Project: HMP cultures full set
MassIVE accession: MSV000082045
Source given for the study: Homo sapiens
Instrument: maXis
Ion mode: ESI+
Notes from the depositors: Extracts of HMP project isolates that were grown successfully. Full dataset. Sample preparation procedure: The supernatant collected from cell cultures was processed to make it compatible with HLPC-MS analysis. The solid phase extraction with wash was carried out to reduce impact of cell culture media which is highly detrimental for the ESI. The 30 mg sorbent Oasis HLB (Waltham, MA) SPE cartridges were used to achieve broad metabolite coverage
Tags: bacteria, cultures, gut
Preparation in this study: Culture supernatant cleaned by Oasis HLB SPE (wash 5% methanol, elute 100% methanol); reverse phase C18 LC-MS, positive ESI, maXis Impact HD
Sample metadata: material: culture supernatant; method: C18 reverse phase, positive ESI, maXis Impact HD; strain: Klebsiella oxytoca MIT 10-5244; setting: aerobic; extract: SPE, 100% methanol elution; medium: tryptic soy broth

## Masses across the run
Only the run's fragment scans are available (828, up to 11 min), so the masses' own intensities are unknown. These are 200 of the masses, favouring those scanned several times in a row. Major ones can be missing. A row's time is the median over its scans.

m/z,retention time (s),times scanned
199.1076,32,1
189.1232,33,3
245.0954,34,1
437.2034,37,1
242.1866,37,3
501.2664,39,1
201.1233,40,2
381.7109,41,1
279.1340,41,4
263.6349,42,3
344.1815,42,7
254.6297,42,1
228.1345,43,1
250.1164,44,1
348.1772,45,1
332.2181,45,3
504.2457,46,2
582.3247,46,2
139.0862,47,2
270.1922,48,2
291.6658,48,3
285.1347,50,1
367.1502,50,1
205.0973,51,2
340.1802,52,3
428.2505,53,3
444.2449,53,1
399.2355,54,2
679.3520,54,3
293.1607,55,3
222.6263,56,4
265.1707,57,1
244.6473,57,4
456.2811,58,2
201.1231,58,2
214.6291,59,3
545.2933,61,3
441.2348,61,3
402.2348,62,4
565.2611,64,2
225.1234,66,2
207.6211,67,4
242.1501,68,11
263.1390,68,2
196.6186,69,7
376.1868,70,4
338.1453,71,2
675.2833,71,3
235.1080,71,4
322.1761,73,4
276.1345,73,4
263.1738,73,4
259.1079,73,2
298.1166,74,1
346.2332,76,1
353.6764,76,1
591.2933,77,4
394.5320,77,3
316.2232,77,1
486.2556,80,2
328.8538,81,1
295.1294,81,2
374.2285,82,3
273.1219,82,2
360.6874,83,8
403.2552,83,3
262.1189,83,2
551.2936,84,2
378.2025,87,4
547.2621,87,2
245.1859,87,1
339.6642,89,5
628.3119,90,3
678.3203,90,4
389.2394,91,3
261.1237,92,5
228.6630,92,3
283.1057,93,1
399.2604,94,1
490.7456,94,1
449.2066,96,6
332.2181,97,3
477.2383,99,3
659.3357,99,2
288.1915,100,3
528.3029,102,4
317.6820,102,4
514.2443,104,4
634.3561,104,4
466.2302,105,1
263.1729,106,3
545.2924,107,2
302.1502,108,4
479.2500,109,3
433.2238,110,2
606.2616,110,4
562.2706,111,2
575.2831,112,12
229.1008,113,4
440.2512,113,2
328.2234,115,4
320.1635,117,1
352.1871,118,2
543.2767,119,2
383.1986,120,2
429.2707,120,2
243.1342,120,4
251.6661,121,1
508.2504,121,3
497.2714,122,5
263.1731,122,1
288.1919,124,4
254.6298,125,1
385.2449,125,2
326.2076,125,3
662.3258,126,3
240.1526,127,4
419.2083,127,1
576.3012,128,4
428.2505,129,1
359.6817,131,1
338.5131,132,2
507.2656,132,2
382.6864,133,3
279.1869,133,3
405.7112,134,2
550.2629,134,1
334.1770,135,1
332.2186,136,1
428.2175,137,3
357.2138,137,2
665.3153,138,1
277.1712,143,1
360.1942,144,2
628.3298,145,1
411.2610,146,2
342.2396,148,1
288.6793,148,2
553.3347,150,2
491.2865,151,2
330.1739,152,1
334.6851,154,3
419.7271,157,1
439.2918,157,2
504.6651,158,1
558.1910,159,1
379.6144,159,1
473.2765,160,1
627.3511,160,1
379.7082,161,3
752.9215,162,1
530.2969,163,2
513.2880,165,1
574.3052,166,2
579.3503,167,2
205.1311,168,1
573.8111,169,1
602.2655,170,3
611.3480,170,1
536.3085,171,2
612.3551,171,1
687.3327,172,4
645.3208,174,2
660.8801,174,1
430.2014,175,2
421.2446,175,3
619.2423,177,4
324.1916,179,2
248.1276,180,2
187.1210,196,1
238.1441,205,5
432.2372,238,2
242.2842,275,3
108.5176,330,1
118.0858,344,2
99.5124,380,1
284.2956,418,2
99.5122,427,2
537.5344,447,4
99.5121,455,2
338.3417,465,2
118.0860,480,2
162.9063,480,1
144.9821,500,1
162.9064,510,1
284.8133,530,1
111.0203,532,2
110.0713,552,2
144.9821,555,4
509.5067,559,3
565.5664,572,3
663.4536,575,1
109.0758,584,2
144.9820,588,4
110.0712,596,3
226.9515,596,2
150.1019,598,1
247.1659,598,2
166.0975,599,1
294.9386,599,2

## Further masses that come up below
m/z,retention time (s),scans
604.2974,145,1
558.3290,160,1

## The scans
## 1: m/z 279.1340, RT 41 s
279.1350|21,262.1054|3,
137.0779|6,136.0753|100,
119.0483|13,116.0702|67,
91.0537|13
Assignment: [M+H]+, C14H18N2O4, NC(Cc1ccc(O)cc1)C(=O)N1CCCC1C(=O)O, tyrosyl-proline [level 2].
Peaks:
279.1350 = C14H19N2O4+ (precursor)
262.1054 = C14H16NO4+
136.0753 = C8H10NO+ tyrosine immonium
119.0483 = C8H7O+
116.0702 = C5H10NO2+ from *N1CCCC1C(=O)O
91.0537 = C7H7+ benzyl/tropylium

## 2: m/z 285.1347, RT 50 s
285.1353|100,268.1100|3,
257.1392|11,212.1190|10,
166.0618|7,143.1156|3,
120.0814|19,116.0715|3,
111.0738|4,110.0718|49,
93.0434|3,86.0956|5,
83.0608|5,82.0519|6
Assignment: Tentatively CYCLO(-HIS-PHE), O=C1NC(Cc2cnc[nH]2)C(=O)NC1Cc1ccccc1 or a related isomer (C15H16N4O2, [M+H]+).
Peaks:
285.1353 = C15H17N4O2+ (precursor)
257.1392 = C14H17N4O+
166.0618 = C7H8N3O2+
120.0814 = C8H10N+
116.0715 = C5H10NO2+
110.0718 = C5H8N3+
93.0434 = C5H5N2+
86.0956 = C5H12N+
83.0608 = C4H7N2+

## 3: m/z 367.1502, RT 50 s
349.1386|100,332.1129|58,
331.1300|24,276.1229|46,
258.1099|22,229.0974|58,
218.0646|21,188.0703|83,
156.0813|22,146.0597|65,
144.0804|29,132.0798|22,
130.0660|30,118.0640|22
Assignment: [M+H]+ of C17H22N2O7; probably 1-beta-D-Glucopyranosyl-L-tryptophan, NC(Cc1cn(C2OC(CO)C(O)C(O)C2O)c2ccccc12)C(=O)O or a near isomer.
Peaks:
349.1386 = C17H21N2O6+
332.1129 = C17H18NO6+
331.1300 = C17H19N2O5+
276.1229 = C15H18NO4+
258.1099 = C15H16NO3+
229.0974 = C13H13N2O2+
218.0646 = C8H12NO6+
188.0703 = C11H10NO2+
156.0813 = C11H10N+
146.0597 = C9H8NO+
144.0804 = C10H10N+
132.0798 = C9H10N+
118.0640 = C8H8N+

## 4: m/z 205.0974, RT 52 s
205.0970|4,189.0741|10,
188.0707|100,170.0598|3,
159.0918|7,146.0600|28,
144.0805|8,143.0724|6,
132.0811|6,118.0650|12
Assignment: Tryptophan, C11H12N2O2, [M+H]+, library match (level 2). SMILES c1cccc2c(CC(N)C(=O)O)c[nH]c12 The isomer O=C(O)CNCc1c[nH]c2ccccc12 fits about as well.
Peaks:
205.0970 = C11H13N2O2+ (precursor)
188.0707 = C11H10NO2+
170.0598 = C11H8NO+
159.0918 = C10H11N2+
146.0600 = C9H8NO+
144.0805 = C10H10N+
132.0811 = C9H10N+
118.0650 = C8H8N+

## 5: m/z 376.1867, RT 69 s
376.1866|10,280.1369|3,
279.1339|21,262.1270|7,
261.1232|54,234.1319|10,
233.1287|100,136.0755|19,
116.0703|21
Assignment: [M+H]+ of C19H25N3O5; probably Pro-Tyr-Pro, O=C(NC(Cc1ccc(O)cc1)C(=O)N1CCCC1C(=O)O)C1CCCN1 or a near isomer.
Peaks:
376.1866 = C19H26N3O5+ (precursor)
279.1339 = C14H19N2O4+
261.1232 = C14H17N2O3+
233.1287 = C13H17N2O2+
136.0755 = C8H10NO+
116.0703 = C5H10NO2+

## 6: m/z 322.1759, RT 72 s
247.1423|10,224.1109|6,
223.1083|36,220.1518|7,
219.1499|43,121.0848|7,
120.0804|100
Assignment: [M+H]+ of C16H23N3O4; probably Val-Phe-Gly, CC(C)C(N)C(=O)NC(Cc1ccccc1)C(=O)NCC(=O)O or a near isomer.
Peaks:
247.1423 = C14H19N2O2+
223.1083 = C11H15N2O3+
219.1499 = C13H19N2O+
120.0804 = C8H10N+

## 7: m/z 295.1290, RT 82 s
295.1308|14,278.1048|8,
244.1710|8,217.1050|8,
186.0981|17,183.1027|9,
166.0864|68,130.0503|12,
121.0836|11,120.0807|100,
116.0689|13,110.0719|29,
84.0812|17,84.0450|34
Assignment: Glutamylphenylalanine, NC(CCC(=O)NC(Cc1ccccc1)C(=O)O)C(=O)O or a close isomer (C14H18N2O5, [M+H]+). Likely class: Carboxylic acids and derivatives.
Possible structures for C14H18N2O5 [M+H]+ (probability):
Glutamylphenylalanine, NC(CCC(=O)NC(Cc1ccccc1)C(=O)O)C(=O)O (0.44)
other (0.56)
Peaks:
295.1308 = C14H19N2O5+ (precursor)
217.1050 = C10H17O5+
166.0864 = C9H12NO2+
130.0503 = C5H8NO3+
120.0807 = C8H10N+
84.0812 = C5H10N+
84.0450 = C4H6NO+

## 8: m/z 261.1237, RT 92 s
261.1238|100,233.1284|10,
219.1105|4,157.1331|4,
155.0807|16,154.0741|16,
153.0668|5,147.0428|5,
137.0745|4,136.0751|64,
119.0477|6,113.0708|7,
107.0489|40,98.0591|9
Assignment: Tentative: cyclo(tyrosyl-prolyl) (C14H16N2O3, [M+H]+), C1CCN2C(=O)C(Cc3ccc(O)cc3)N=C(O)C12, or a close isomer.
Peaks:
261.1238 = C14H17N2O3+ (precursor)
233.1284 = C13H17N2O2+
155.0807 = C7H11N2O2+
154.0741 = C7H10N2O2+•
147.0428 = C9H7O2+
136.0751 = C8H10NO+
119.0477 = C8H7O+
113.0708 = C5H9N2O+
107.0489 = C7H7O+
98.0591 = C5H8NO+

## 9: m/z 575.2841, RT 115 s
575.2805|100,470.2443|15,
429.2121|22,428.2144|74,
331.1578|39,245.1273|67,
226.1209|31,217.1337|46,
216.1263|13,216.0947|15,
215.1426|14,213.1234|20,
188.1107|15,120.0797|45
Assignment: [M+H]+ of C27H38N6O8; probably NC(=O)CCC(NC(=O)C1CCCN1C(=O)C1CCCN1C(=O)C(N)Cc1ccccc1)C(=O)NC(CO)C(=O)O or a near isomer.
Peaks:
575.2805 = C27H39N6O8+ (precursor)
470.2443 = C20H34N6O7+•
429.2121 = C22H29N4O5+
245.1273 = C14H17N2O2+
226.1209 = C15H16NO+
217.1337 = C13H17N2O+
216.1263 = C13H16N2O+•
215.1426 = C15H19O+
213.1234 = C10H17N2O3+
120.0797 = C8H10N+

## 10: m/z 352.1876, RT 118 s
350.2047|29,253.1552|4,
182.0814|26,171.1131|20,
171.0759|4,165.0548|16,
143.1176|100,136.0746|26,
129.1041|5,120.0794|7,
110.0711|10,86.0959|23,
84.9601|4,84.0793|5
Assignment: Tentatively Gly-Leu-Tyr, CC(C)CC(NC(=O)CN)C(=O)NC(Cc1ccc(O)cc1)C(=O)O or a related isomer (C17H25N3O5, [M+H]+).
Possible structures for C17H25N3O5 [M+H]+ (probability):
Gly-Leu-Tyr, CC(C)CC(NC(=O)CN)C(=O)NC(Cc1ccc(O)cc1)C(=O)O (0.29)
Gly-Ile-Tyr, CCC(C)C(NC(=O)CN)C(=O)NC(Cc1ccc(O)cc1)C(=O)O (0.16)
other (0.55)
Peaks:
253.1552 = C13H21N2O3+
182.0814 = C9H12NO3+
171.1131 = C8H15N2O2+
171.0759 = C7H11N2O3+
165.0548 = C9H9O3+
143.1176 = C7H15N2O+
136.0746 = C8H10NO+
120.0794 = C8H10N+
110.0711 = C5H8N3+
86.0959 = C5H12N+
84.0793 = C5H10N+

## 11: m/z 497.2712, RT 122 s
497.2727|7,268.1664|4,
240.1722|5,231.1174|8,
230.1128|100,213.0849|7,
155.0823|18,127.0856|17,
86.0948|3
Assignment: Tentatively CCC(C)C(NC(=O)C1CCCN1C(=O)CN)C(=O)N1CCCC1C(=O)NC(CC(N)=O)C(=O)O or a related isomer (C22H36N6O7, [M+H]+).
Peaks:
497.2727 = C22H37N6O7+ (precursor)
240.1722 = C17H22N+
230.1128 = C9H16N3O4+
127.0856 = C6H11N2O+

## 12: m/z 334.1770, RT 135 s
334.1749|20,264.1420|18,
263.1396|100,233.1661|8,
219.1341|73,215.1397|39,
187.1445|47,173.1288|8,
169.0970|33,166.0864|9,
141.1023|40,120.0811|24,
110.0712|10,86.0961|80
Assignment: [M+H]+ of C17H23N3O4; probably Ala-Pro-Phe, CC(N)C(=O)N1CCCC1C(=O)NC(Cc1ccccc1)C(=O)O or a near isomer.
Peaks:
334.1749 = C17H24N3O4+ (precursor)
263.1396 = C14H19N2O3+
219.1341 = C9H19N2O4+
215.1397 = C10H19N2O3+
187.1445 = C9H19N2O2+
173.1288 = C8H17N2O2+
169.0970 = C8H13N2O2+
166.0864 = C9H12NO2+
141.1023 = C7H13N2O+
120.0811 = C8H10N+
110.0712 = C5H8N3+
86.0961 = C5H12N+

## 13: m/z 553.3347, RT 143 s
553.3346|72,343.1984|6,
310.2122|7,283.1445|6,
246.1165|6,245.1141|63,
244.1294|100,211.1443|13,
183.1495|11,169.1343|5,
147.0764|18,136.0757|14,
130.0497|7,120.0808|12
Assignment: Tentatively CC(C)CC(N)C(=O)N1CCCC1C(=O)NC(C(=O)N1CCCC1C(=O)NC(CCC(N)=O)C(=O)O)C(C)C or a related isomer (C26H44N6O7, [M+H]+).
Peaks:
553.3346 = C26H45N6O7+ (precursor)
310.2122 = C16H28N3O3+
283.1445 = C17H19N2O2+
244.1294 = C10H18N3O4+
211.1443 = C11H19N2O2+
183.1495 = C10H19N2O+
169.1343 = C9H17N2O+
147.0764 = C5H11N2O3+
136.0757 = C8H10NO+
130.0497 = C5H8NO3+
120.0808 = C8H10N+

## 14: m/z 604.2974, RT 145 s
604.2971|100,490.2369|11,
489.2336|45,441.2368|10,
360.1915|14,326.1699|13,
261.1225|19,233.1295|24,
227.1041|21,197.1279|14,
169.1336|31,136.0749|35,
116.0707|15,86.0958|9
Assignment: [M+H]+ of C29H41N5O9; probably beta-casochemotide-1, CC(C)C(NC(=O)C1CCCN1C(=O)C(N)Cc1ccc(O)cc1)C(=O)NC(CCC(=O)O)C(=O)N1CCCC1C(=O)O or a near isomer.
Peaks:
604.2971 = C29H42N5O9+ (precursor)
489.2336 = C24H33N4O7+
441.2368 = C25H33N2O5+
360.1915 = C19H26N3O4+
326.1699 = C15H24N3O5+
261.1225 = C14H17N2O3+
233.1295 = C13H17N2O2+
227.1041 = C13H13N3O+•
197.1279 = C10H17N2O2+
169.1336 = C9H17N2O+
136.0749 = C8H10NO+
116.0707 = C5H10NO2+
86.0958 = C5H12N+

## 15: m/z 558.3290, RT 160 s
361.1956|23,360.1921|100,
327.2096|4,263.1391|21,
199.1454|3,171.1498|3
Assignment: [M+H]+ of C29H43N5O6; probably CC(C)C(N)C(=O)NC(C(=O)N1CCCC1C(=O)N1CCCC1C(=O)NC(Cc1ccccc1)C(=O)O)C(C)C or a near isomer.
Peaks:
360.1921 = C19H26N3O4+
263.1391 = C14H19N2O3+

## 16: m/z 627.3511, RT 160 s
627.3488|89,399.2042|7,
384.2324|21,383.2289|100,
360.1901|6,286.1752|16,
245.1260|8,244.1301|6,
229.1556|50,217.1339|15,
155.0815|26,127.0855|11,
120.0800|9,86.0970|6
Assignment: [M+H]+ of C32H46N6O7; probably Isoleucine, L-prolyl-phenylalanyl-prolylglycyl-prolyl-, CCC(C)C(NC(=O)C1CCCN1C(=O)CNC(=O)C1CCCN1C(=O)C(Cc1ccccc1)NC(=O)C1CCCN1)C(=O)O or a near isomer.
Peaks:
627.3488 = C32H47N6O7+ (precursor)
399.2042 = C21H27N4O4+
360.1901 = C19H26N3O4+
286.1752 = C13H24N3O4+
229.1556 = C11H21N2O3+
217.1339 = C13H17N2O+
155.0815 = C7H11N2O2+
127.0855 = C6H11N2O+
120.0800 = C8H10N+
86.0970 = C5H12N+

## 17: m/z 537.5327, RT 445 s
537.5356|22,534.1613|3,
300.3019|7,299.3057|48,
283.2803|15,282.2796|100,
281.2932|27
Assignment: Tentatively N-[2-(hexadecanoylamino)ethyl]hexadecanamide, CCCCCCCCCCCCCCCC(=O)NCCNC(=O)CCCCCCCCCCCCCCC or a related isomer (C34H68N2O2, [M+H]+). Likely class: Fatty Acyls.
Peaks:
537.5356 = C34H69N2O2+ (precursor)
299.3057 = C18H39N2O+
282.2796 = C18H36NO+
281.2932 = C18H37N2+

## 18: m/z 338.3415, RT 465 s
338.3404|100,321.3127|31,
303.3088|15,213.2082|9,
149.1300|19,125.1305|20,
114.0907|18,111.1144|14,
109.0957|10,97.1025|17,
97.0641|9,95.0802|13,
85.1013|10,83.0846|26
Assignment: Likely the lipid FA 22:1 amide (C22H43NO, [M+H]+).

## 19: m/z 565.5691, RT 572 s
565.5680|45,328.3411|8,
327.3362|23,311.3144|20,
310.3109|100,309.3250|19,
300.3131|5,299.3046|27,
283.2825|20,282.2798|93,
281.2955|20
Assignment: [M+H]+ of C36H72N2O2; probably N-[2-(hexadecanoylamino)ethyl]octadecanamide, CCCCCCCCCCCCCCCCCC(=O)NCCNC(=O)CCCCCCCCCCCCCCC or a near isomer.
Peaks:
565.5680 = C36H73N2O2+ (precursor)
327.3362 = C20H43N2O+
310.3109 = C20H40NO+
309.3250 = C20H41N2+
299.3046 = C18H39N2O+
282.2798 = C18H36NO+
281.2955 = C18H37N2+

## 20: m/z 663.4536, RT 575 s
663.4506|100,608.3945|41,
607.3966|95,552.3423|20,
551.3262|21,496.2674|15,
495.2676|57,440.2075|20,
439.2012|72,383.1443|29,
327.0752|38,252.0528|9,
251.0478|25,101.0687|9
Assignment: [M+H]+ of C42H63O4P; best candidate, uncertain: Tris(2,4-di-tert-butylphenyl)phosphate, CC(C)(C)c1ccc(OP(=O)(Oc2ccc(C(C)(C)C)cc2C(C)(C)C)Oc2ccc(C(C)(C)C)cc2C(C)(C)C)c(C(C)(C)C)c1.
Possible structures for C42H63O4P [M+H]+ (probability):
Tris(2,4-di-tert-butylphenyl)phosphate, CC(C)(C)c1ccc(OP(=O)(Oc2ccc(C(C)(C)C)cc2C(C)(C)C)Oc2ccc(C(C)(C)C)cc2C(C)(C)C)c(C(C)(C)C)c1 (0.59)
other (0.41)
Peaks:
663.4506 = C42H64O4P+ (precursor)
608.3945 = C38H57O4P+•
551.3262 = C34H48O4P+
495.2676 = C30H40O4P+
439.2012 = C26H32O4P+
327.0752 = C18H16O4P+

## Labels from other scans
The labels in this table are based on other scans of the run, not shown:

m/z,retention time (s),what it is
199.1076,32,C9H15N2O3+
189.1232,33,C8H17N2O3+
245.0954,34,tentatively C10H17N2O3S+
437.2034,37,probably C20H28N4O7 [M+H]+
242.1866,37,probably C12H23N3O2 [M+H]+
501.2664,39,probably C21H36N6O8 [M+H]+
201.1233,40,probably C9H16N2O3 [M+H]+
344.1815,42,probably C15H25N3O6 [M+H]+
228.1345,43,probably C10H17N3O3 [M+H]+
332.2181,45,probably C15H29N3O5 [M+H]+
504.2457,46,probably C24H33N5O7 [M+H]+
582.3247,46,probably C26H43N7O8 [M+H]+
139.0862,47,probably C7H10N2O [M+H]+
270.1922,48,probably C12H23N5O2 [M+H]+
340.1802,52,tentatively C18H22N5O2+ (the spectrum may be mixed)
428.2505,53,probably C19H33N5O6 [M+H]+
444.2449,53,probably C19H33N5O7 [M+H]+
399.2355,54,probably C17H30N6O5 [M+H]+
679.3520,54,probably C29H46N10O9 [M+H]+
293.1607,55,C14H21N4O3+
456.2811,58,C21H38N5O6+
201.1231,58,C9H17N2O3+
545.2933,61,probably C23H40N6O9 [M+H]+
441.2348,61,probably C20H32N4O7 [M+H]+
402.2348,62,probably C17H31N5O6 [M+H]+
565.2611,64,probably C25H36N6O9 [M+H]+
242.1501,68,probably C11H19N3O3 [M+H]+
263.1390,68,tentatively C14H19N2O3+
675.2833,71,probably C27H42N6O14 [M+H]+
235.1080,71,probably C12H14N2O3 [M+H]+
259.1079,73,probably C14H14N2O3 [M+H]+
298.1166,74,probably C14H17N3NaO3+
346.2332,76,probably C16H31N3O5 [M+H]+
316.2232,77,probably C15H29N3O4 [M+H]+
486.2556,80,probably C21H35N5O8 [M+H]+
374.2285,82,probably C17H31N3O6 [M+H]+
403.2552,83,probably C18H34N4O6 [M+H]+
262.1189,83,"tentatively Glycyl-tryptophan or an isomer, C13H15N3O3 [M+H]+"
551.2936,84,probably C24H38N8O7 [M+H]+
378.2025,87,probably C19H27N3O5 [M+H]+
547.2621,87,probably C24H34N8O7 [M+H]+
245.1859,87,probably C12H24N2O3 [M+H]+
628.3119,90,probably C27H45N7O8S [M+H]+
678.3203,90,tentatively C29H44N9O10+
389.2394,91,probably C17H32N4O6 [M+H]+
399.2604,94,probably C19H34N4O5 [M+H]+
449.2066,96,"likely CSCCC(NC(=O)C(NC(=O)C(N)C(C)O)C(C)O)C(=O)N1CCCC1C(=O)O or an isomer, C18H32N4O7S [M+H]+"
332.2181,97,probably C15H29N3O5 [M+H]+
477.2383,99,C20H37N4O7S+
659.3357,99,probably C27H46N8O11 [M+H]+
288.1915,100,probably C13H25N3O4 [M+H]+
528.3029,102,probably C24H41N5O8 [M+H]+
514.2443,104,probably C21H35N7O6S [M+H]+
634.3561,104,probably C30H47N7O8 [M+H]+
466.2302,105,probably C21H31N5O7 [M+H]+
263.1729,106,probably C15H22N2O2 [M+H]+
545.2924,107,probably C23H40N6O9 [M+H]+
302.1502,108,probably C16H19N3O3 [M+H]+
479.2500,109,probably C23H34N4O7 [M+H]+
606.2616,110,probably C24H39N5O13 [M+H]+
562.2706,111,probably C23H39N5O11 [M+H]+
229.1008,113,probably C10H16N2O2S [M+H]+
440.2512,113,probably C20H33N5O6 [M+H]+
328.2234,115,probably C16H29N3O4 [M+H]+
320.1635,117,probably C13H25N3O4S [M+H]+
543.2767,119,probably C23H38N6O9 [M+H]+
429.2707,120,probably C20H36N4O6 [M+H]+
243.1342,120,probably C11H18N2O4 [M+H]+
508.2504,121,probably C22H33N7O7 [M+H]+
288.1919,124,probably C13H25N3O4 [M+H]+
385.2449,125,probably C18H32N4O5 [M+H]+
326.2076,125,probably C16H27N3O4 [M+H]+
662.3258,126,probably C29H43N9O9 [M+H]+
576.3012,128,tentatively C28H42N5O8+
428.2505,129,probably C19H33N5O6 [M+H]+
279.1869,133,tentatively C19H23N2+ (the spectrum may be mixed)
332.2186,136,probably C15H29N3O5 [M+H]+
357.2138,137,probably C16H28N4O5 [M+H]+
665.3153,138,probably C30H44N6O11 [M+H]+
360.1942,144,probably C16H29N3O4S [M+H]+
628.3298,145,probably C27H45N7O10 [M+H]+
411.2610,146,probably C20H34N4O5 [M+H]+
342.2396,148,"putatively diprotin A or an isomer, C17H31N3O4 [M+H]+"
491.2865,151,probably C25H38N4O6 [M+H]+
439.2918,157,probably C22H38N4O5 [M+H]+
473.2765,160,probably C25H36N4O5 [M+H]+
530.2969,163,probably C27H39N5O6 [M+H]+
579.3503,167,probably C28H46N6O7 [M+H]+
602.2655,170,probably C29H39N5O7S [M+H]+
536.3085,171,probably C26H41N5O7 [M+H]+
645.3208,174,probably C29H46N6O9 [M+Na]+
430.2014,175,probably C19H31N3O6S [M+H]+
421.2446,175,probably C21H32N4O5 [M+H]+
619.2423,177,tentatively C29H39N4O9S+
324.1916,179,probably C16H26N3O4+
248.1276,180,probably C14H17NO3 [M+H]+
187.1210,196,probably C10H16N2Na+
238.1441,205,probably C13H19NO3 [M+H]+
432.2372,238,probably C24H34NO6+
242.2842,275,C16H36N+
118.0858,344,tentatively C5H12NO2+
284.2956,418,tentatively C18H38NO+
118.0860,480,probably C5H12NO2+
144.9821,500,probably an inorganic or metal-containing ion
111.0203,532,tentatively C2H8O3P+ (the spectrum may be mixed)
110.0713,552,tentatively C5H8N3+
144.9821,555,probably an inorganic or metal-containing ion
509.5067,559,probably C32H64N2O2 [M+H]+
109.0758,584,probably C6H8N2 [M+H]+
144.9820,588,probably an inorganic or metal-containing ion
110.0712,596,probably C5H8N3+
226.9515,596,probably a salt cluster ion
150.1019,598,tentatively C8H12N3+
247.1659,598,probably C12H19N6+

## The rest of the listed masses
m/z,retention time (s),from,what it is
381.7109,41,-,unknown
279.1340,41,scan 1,"putatively tyrosyl-proline, C14H18N2O4 [M+H]+"
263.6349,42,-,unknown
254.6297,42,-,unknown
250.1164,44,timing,probably [M+Na]+ of the molecule that gives 228.1345 (C10H17N3O3)
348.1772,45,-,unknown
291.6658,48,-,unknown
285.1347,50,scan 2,"tentatively CYCLO(-HIS-PHE) or an isomer, C15H16N4O2 [M+H]+"
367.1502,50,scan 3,"likely 1-beta-D-Glucopyranosyl-L-tryptophan or an isomer, C17H22N2O7 [M+H]+"
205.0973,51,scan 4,"putatively Tryptophan or an isomer, C11H12N2O2 [M+H]+"
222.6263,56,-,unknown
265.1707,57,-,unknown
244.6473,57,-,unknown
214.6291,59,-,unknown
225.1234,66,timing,probably [M+H-NH3]+ of the molecule that gives 242.1501 (C11H19N3O3)
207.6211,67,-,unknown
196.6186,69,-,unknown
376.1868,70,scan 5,"likely Pro-Tyr-Pro or an isomer, C19H25N3O5 [M+H]+"
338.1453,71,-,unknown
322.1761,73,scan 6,"likely Val-Phe-Gly or an isomer, C16H23N3O4 [M+H]+"
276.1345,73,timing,probably [M+NH4]+ of the molecule that gives 259.1079 (C14H14N2O3)
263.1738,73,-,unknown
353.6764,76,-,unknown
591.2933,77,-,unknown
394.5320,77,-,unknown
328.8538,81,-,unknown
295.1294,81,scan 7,"Glutamylphenylalanine or an isomer, C14H18N2O5 [M+H]+"
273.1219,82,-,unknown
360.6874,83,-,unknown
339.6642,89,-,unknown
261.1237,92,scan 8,"tentatively cyclo(tyrosyl-prolyl) or an isomer, C14H16N2O3 [M+H]+"
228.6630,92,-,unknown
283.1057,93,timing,probably [M+Na]+ of the molecule that gives 261.1237 (tentatively cyclo(tyrosyl-prolyl) or an isomer)
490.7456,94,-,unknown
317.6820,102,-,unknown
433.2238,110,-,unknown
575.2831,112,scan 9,"likely NC(=O)CCC(NC(=O)C1CCCN1C(=O)C1CCCN1C(=O)C(N)Cc1ccccc1)C(=O)NC(CO)C(=O)O or an isomer, C27H38N6O8 [M+H]+"
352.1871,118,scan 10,"tentatively Gly-Leu-Tyr or an isomer, C17H25N3O5 [M+H]+"
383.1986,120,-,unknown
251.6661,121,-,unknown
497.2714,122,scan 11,"tentatively CCC(C)C(NC(=O)C1CCCN1C(=O)CN)C(=O)N1CCCC1C(=O)NC(CC(N)=O)C(=O)O or an isomer, C22H36N6O7 [M+H]+"
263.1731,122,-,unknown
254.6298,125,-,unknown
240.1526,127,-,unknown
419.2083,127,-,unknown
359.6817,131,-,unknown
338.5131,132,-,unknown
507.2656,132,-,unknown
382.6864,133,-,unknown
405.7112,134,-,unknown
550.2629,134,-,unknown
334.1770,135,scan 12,"likely Ala-Pro-Phe or an isomer, C17H23N3O4 [M+H]+"
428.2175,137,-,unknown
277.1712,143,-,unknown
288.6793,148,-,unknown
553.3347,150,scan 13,"tentatively CC(C)CC(N)C(=O)N1CCCC1C(=O)NC(C(=O)N1CCCC1C(=O)NC(CCC(N)=O)C(=O)O)C(C)C or an isomer, C26H44N6O7 [M+H]+"
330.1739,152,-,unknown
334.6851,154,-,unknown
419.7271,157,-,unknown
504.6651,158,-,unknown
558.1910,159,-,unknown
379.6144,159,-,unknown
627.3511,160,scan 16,"likely Isoleucine, L-prolyl-phenylalanyl-prolylglycyl-prolyl- or an isomer, C32H46N6O7 [M+H]+"
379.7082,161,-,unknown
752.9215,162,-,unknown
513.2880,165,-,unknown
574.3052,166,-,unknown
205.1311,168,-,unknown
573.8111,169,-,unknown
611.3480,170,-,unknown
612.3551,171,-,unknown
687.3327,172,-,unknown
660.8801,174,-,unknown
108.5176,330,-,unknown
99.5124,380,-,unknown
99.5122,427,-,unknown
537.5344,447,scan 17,"tentatively N-[2-(hexadecanoylamino)ethyl]hexadecanamide or an isomer, C34H68N2O2 [M+H]+, usually a lab contaminant"
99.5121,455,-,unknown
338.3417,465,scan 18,"likely FA 22:1 amide, C22H43NO [M+H]+, usually a lab contaminant"
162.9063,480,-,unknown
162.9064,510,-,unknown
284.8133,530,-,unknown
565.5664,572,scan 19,"likely N-[2-(hexadecanoylamino)ethyl]octadecanamide or an isomer, C36H72N2O2 [M+H]+, usually a lab contaminant"
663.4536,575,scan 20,"tentatively Tris(2,4-di-tert-butylphenyl)phosphate, C42H63O4P [M+H]+, usually a lab contaminant"
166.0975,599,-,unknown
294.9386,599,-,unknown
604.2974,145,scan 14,"likely beta-casochemotide-1 or an isomer, C29H41N5O9 [M+H]+"
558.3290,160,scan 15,"likely CC(C)C(N)C(=O)NC(C(=O)N1CCCC1C(=O)N1CCCC1C(=O)NC(Cc1ccccc1)C(=O)O)C(C)C or an isomer, C29H43N5O6 [M+H]+"

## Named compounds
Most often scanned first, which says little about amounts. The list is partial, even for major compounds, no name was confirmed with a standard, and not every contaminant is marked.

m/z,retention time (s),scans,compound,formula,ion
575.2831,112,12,likely NC(=O)CCC(NC(=O)C1CCCN1C(=O)C1CCCN1C(=O)C(N)Cc1ccccc1)C(=O)NC(CO)C(=O)O or an isomer,C27H38N6O8,[M+H]+
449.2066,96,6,likely CSCCC(NC(=O)C(NC(=O)C(N)C(C)O)C(C)O)C(=O)N1CCCC1C(=O)O or an isomer,C18H32N4O7S,[M+H]+
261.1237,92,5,tentatively cyclo(tyrosyl-prolyl) or an isomer,C14H16N2O3,[M+H]+
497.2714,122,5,tentatively CCC(C)C(NC(=O)C1CCCN1C(=O)CN)C(=O)N1CCCC1C(=O)NC(CC(N)=O)C(=O)O or an isomer,C22H36N6O7,[M+H]+
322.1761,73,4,likely Val-Phe-Gly or an isomer,C16H23N3O4,[M+H]+
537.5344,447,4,"tentatively N-[2-(hexadecanoylamino)ethyl]hexadecanamide or an isomer, usually a lab contaminant",C34H68N2O2,[M+H]+
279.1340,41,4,putatively tyrosyl-proline,C14H18N2O4,[M+H]+
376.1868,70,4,likely Pro-Tyr-Pro or an isomer,C19H25N3O5,[M+H]+
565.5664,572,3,"likely N-[2-(hexadecanoylamino)ethyl]octadecanamide or an isomer, usually a lab contaminant",C36H72N2O2,[M+H]+
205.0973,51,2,putatively Tryptophan or an isomer,C11H12N2O2,[M+H]+
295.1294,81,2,Glutamylphenylalanine or an isomer,C14H18N2O5,[M+H]+
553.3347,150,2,tentatively CC(C)CC(N)C(=O)N1CCCC1C(=O)NC(C(=O)N1CCCC1C(=O)NC(CCC(N)=O)C(=O)O)C(C)C or an isomer,C26H44N6O7,[M+H]+
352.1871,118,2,tentatively Gly-Leu-Tyr or an isomer,C17H25N3O5,[M+H]+
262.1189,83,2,tentatively Glycyl-tryptophan or an isomer,C13H15N3O3,[M+H]+
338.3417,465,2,"likely FA 22:1 amide, usually a lab contaminant",C22H43NO,[M+H]+
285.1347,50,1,tentatively CYCLO(-HIS-PHE) or an isomer,C15H16N4O2,[M+H]+
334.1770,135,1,likely Ala-Pro-Phe or an isomer,C17H23N3O4,[M+H]+
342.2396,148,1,putatively diprotin A or an isomer,C17H31N3O4,[M+H]+
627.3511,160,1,"likely Isoleucine, L-prolyl-phenylalanyl-prolylglycyl-prolyl- or an isomer",C32H46N6O7,[M+H]+
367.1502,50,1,likely 1-beta-D-Glucopyranosyl-L-tryptophan or an isomer,C17H22N2O7,[M+H]+
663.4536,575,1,"tentatively Tris(2,4-di-tert-butylphenyl)phosphate, usually a lab contaminant",C42H63O4P,[M+H]+
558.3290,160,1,likely CC(C)C(N)C(=O)NC(C(=O)N1CCCC1C(=O)N1CCCC1C(=O)NC(Cc1ccccc1)C(=O)O)C(C)C or an isomer,C29H43N5O6,[M+H]+
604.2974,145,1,likely beta-casochemotide-1 or an isomer,C29H41N5O9,[M+H]+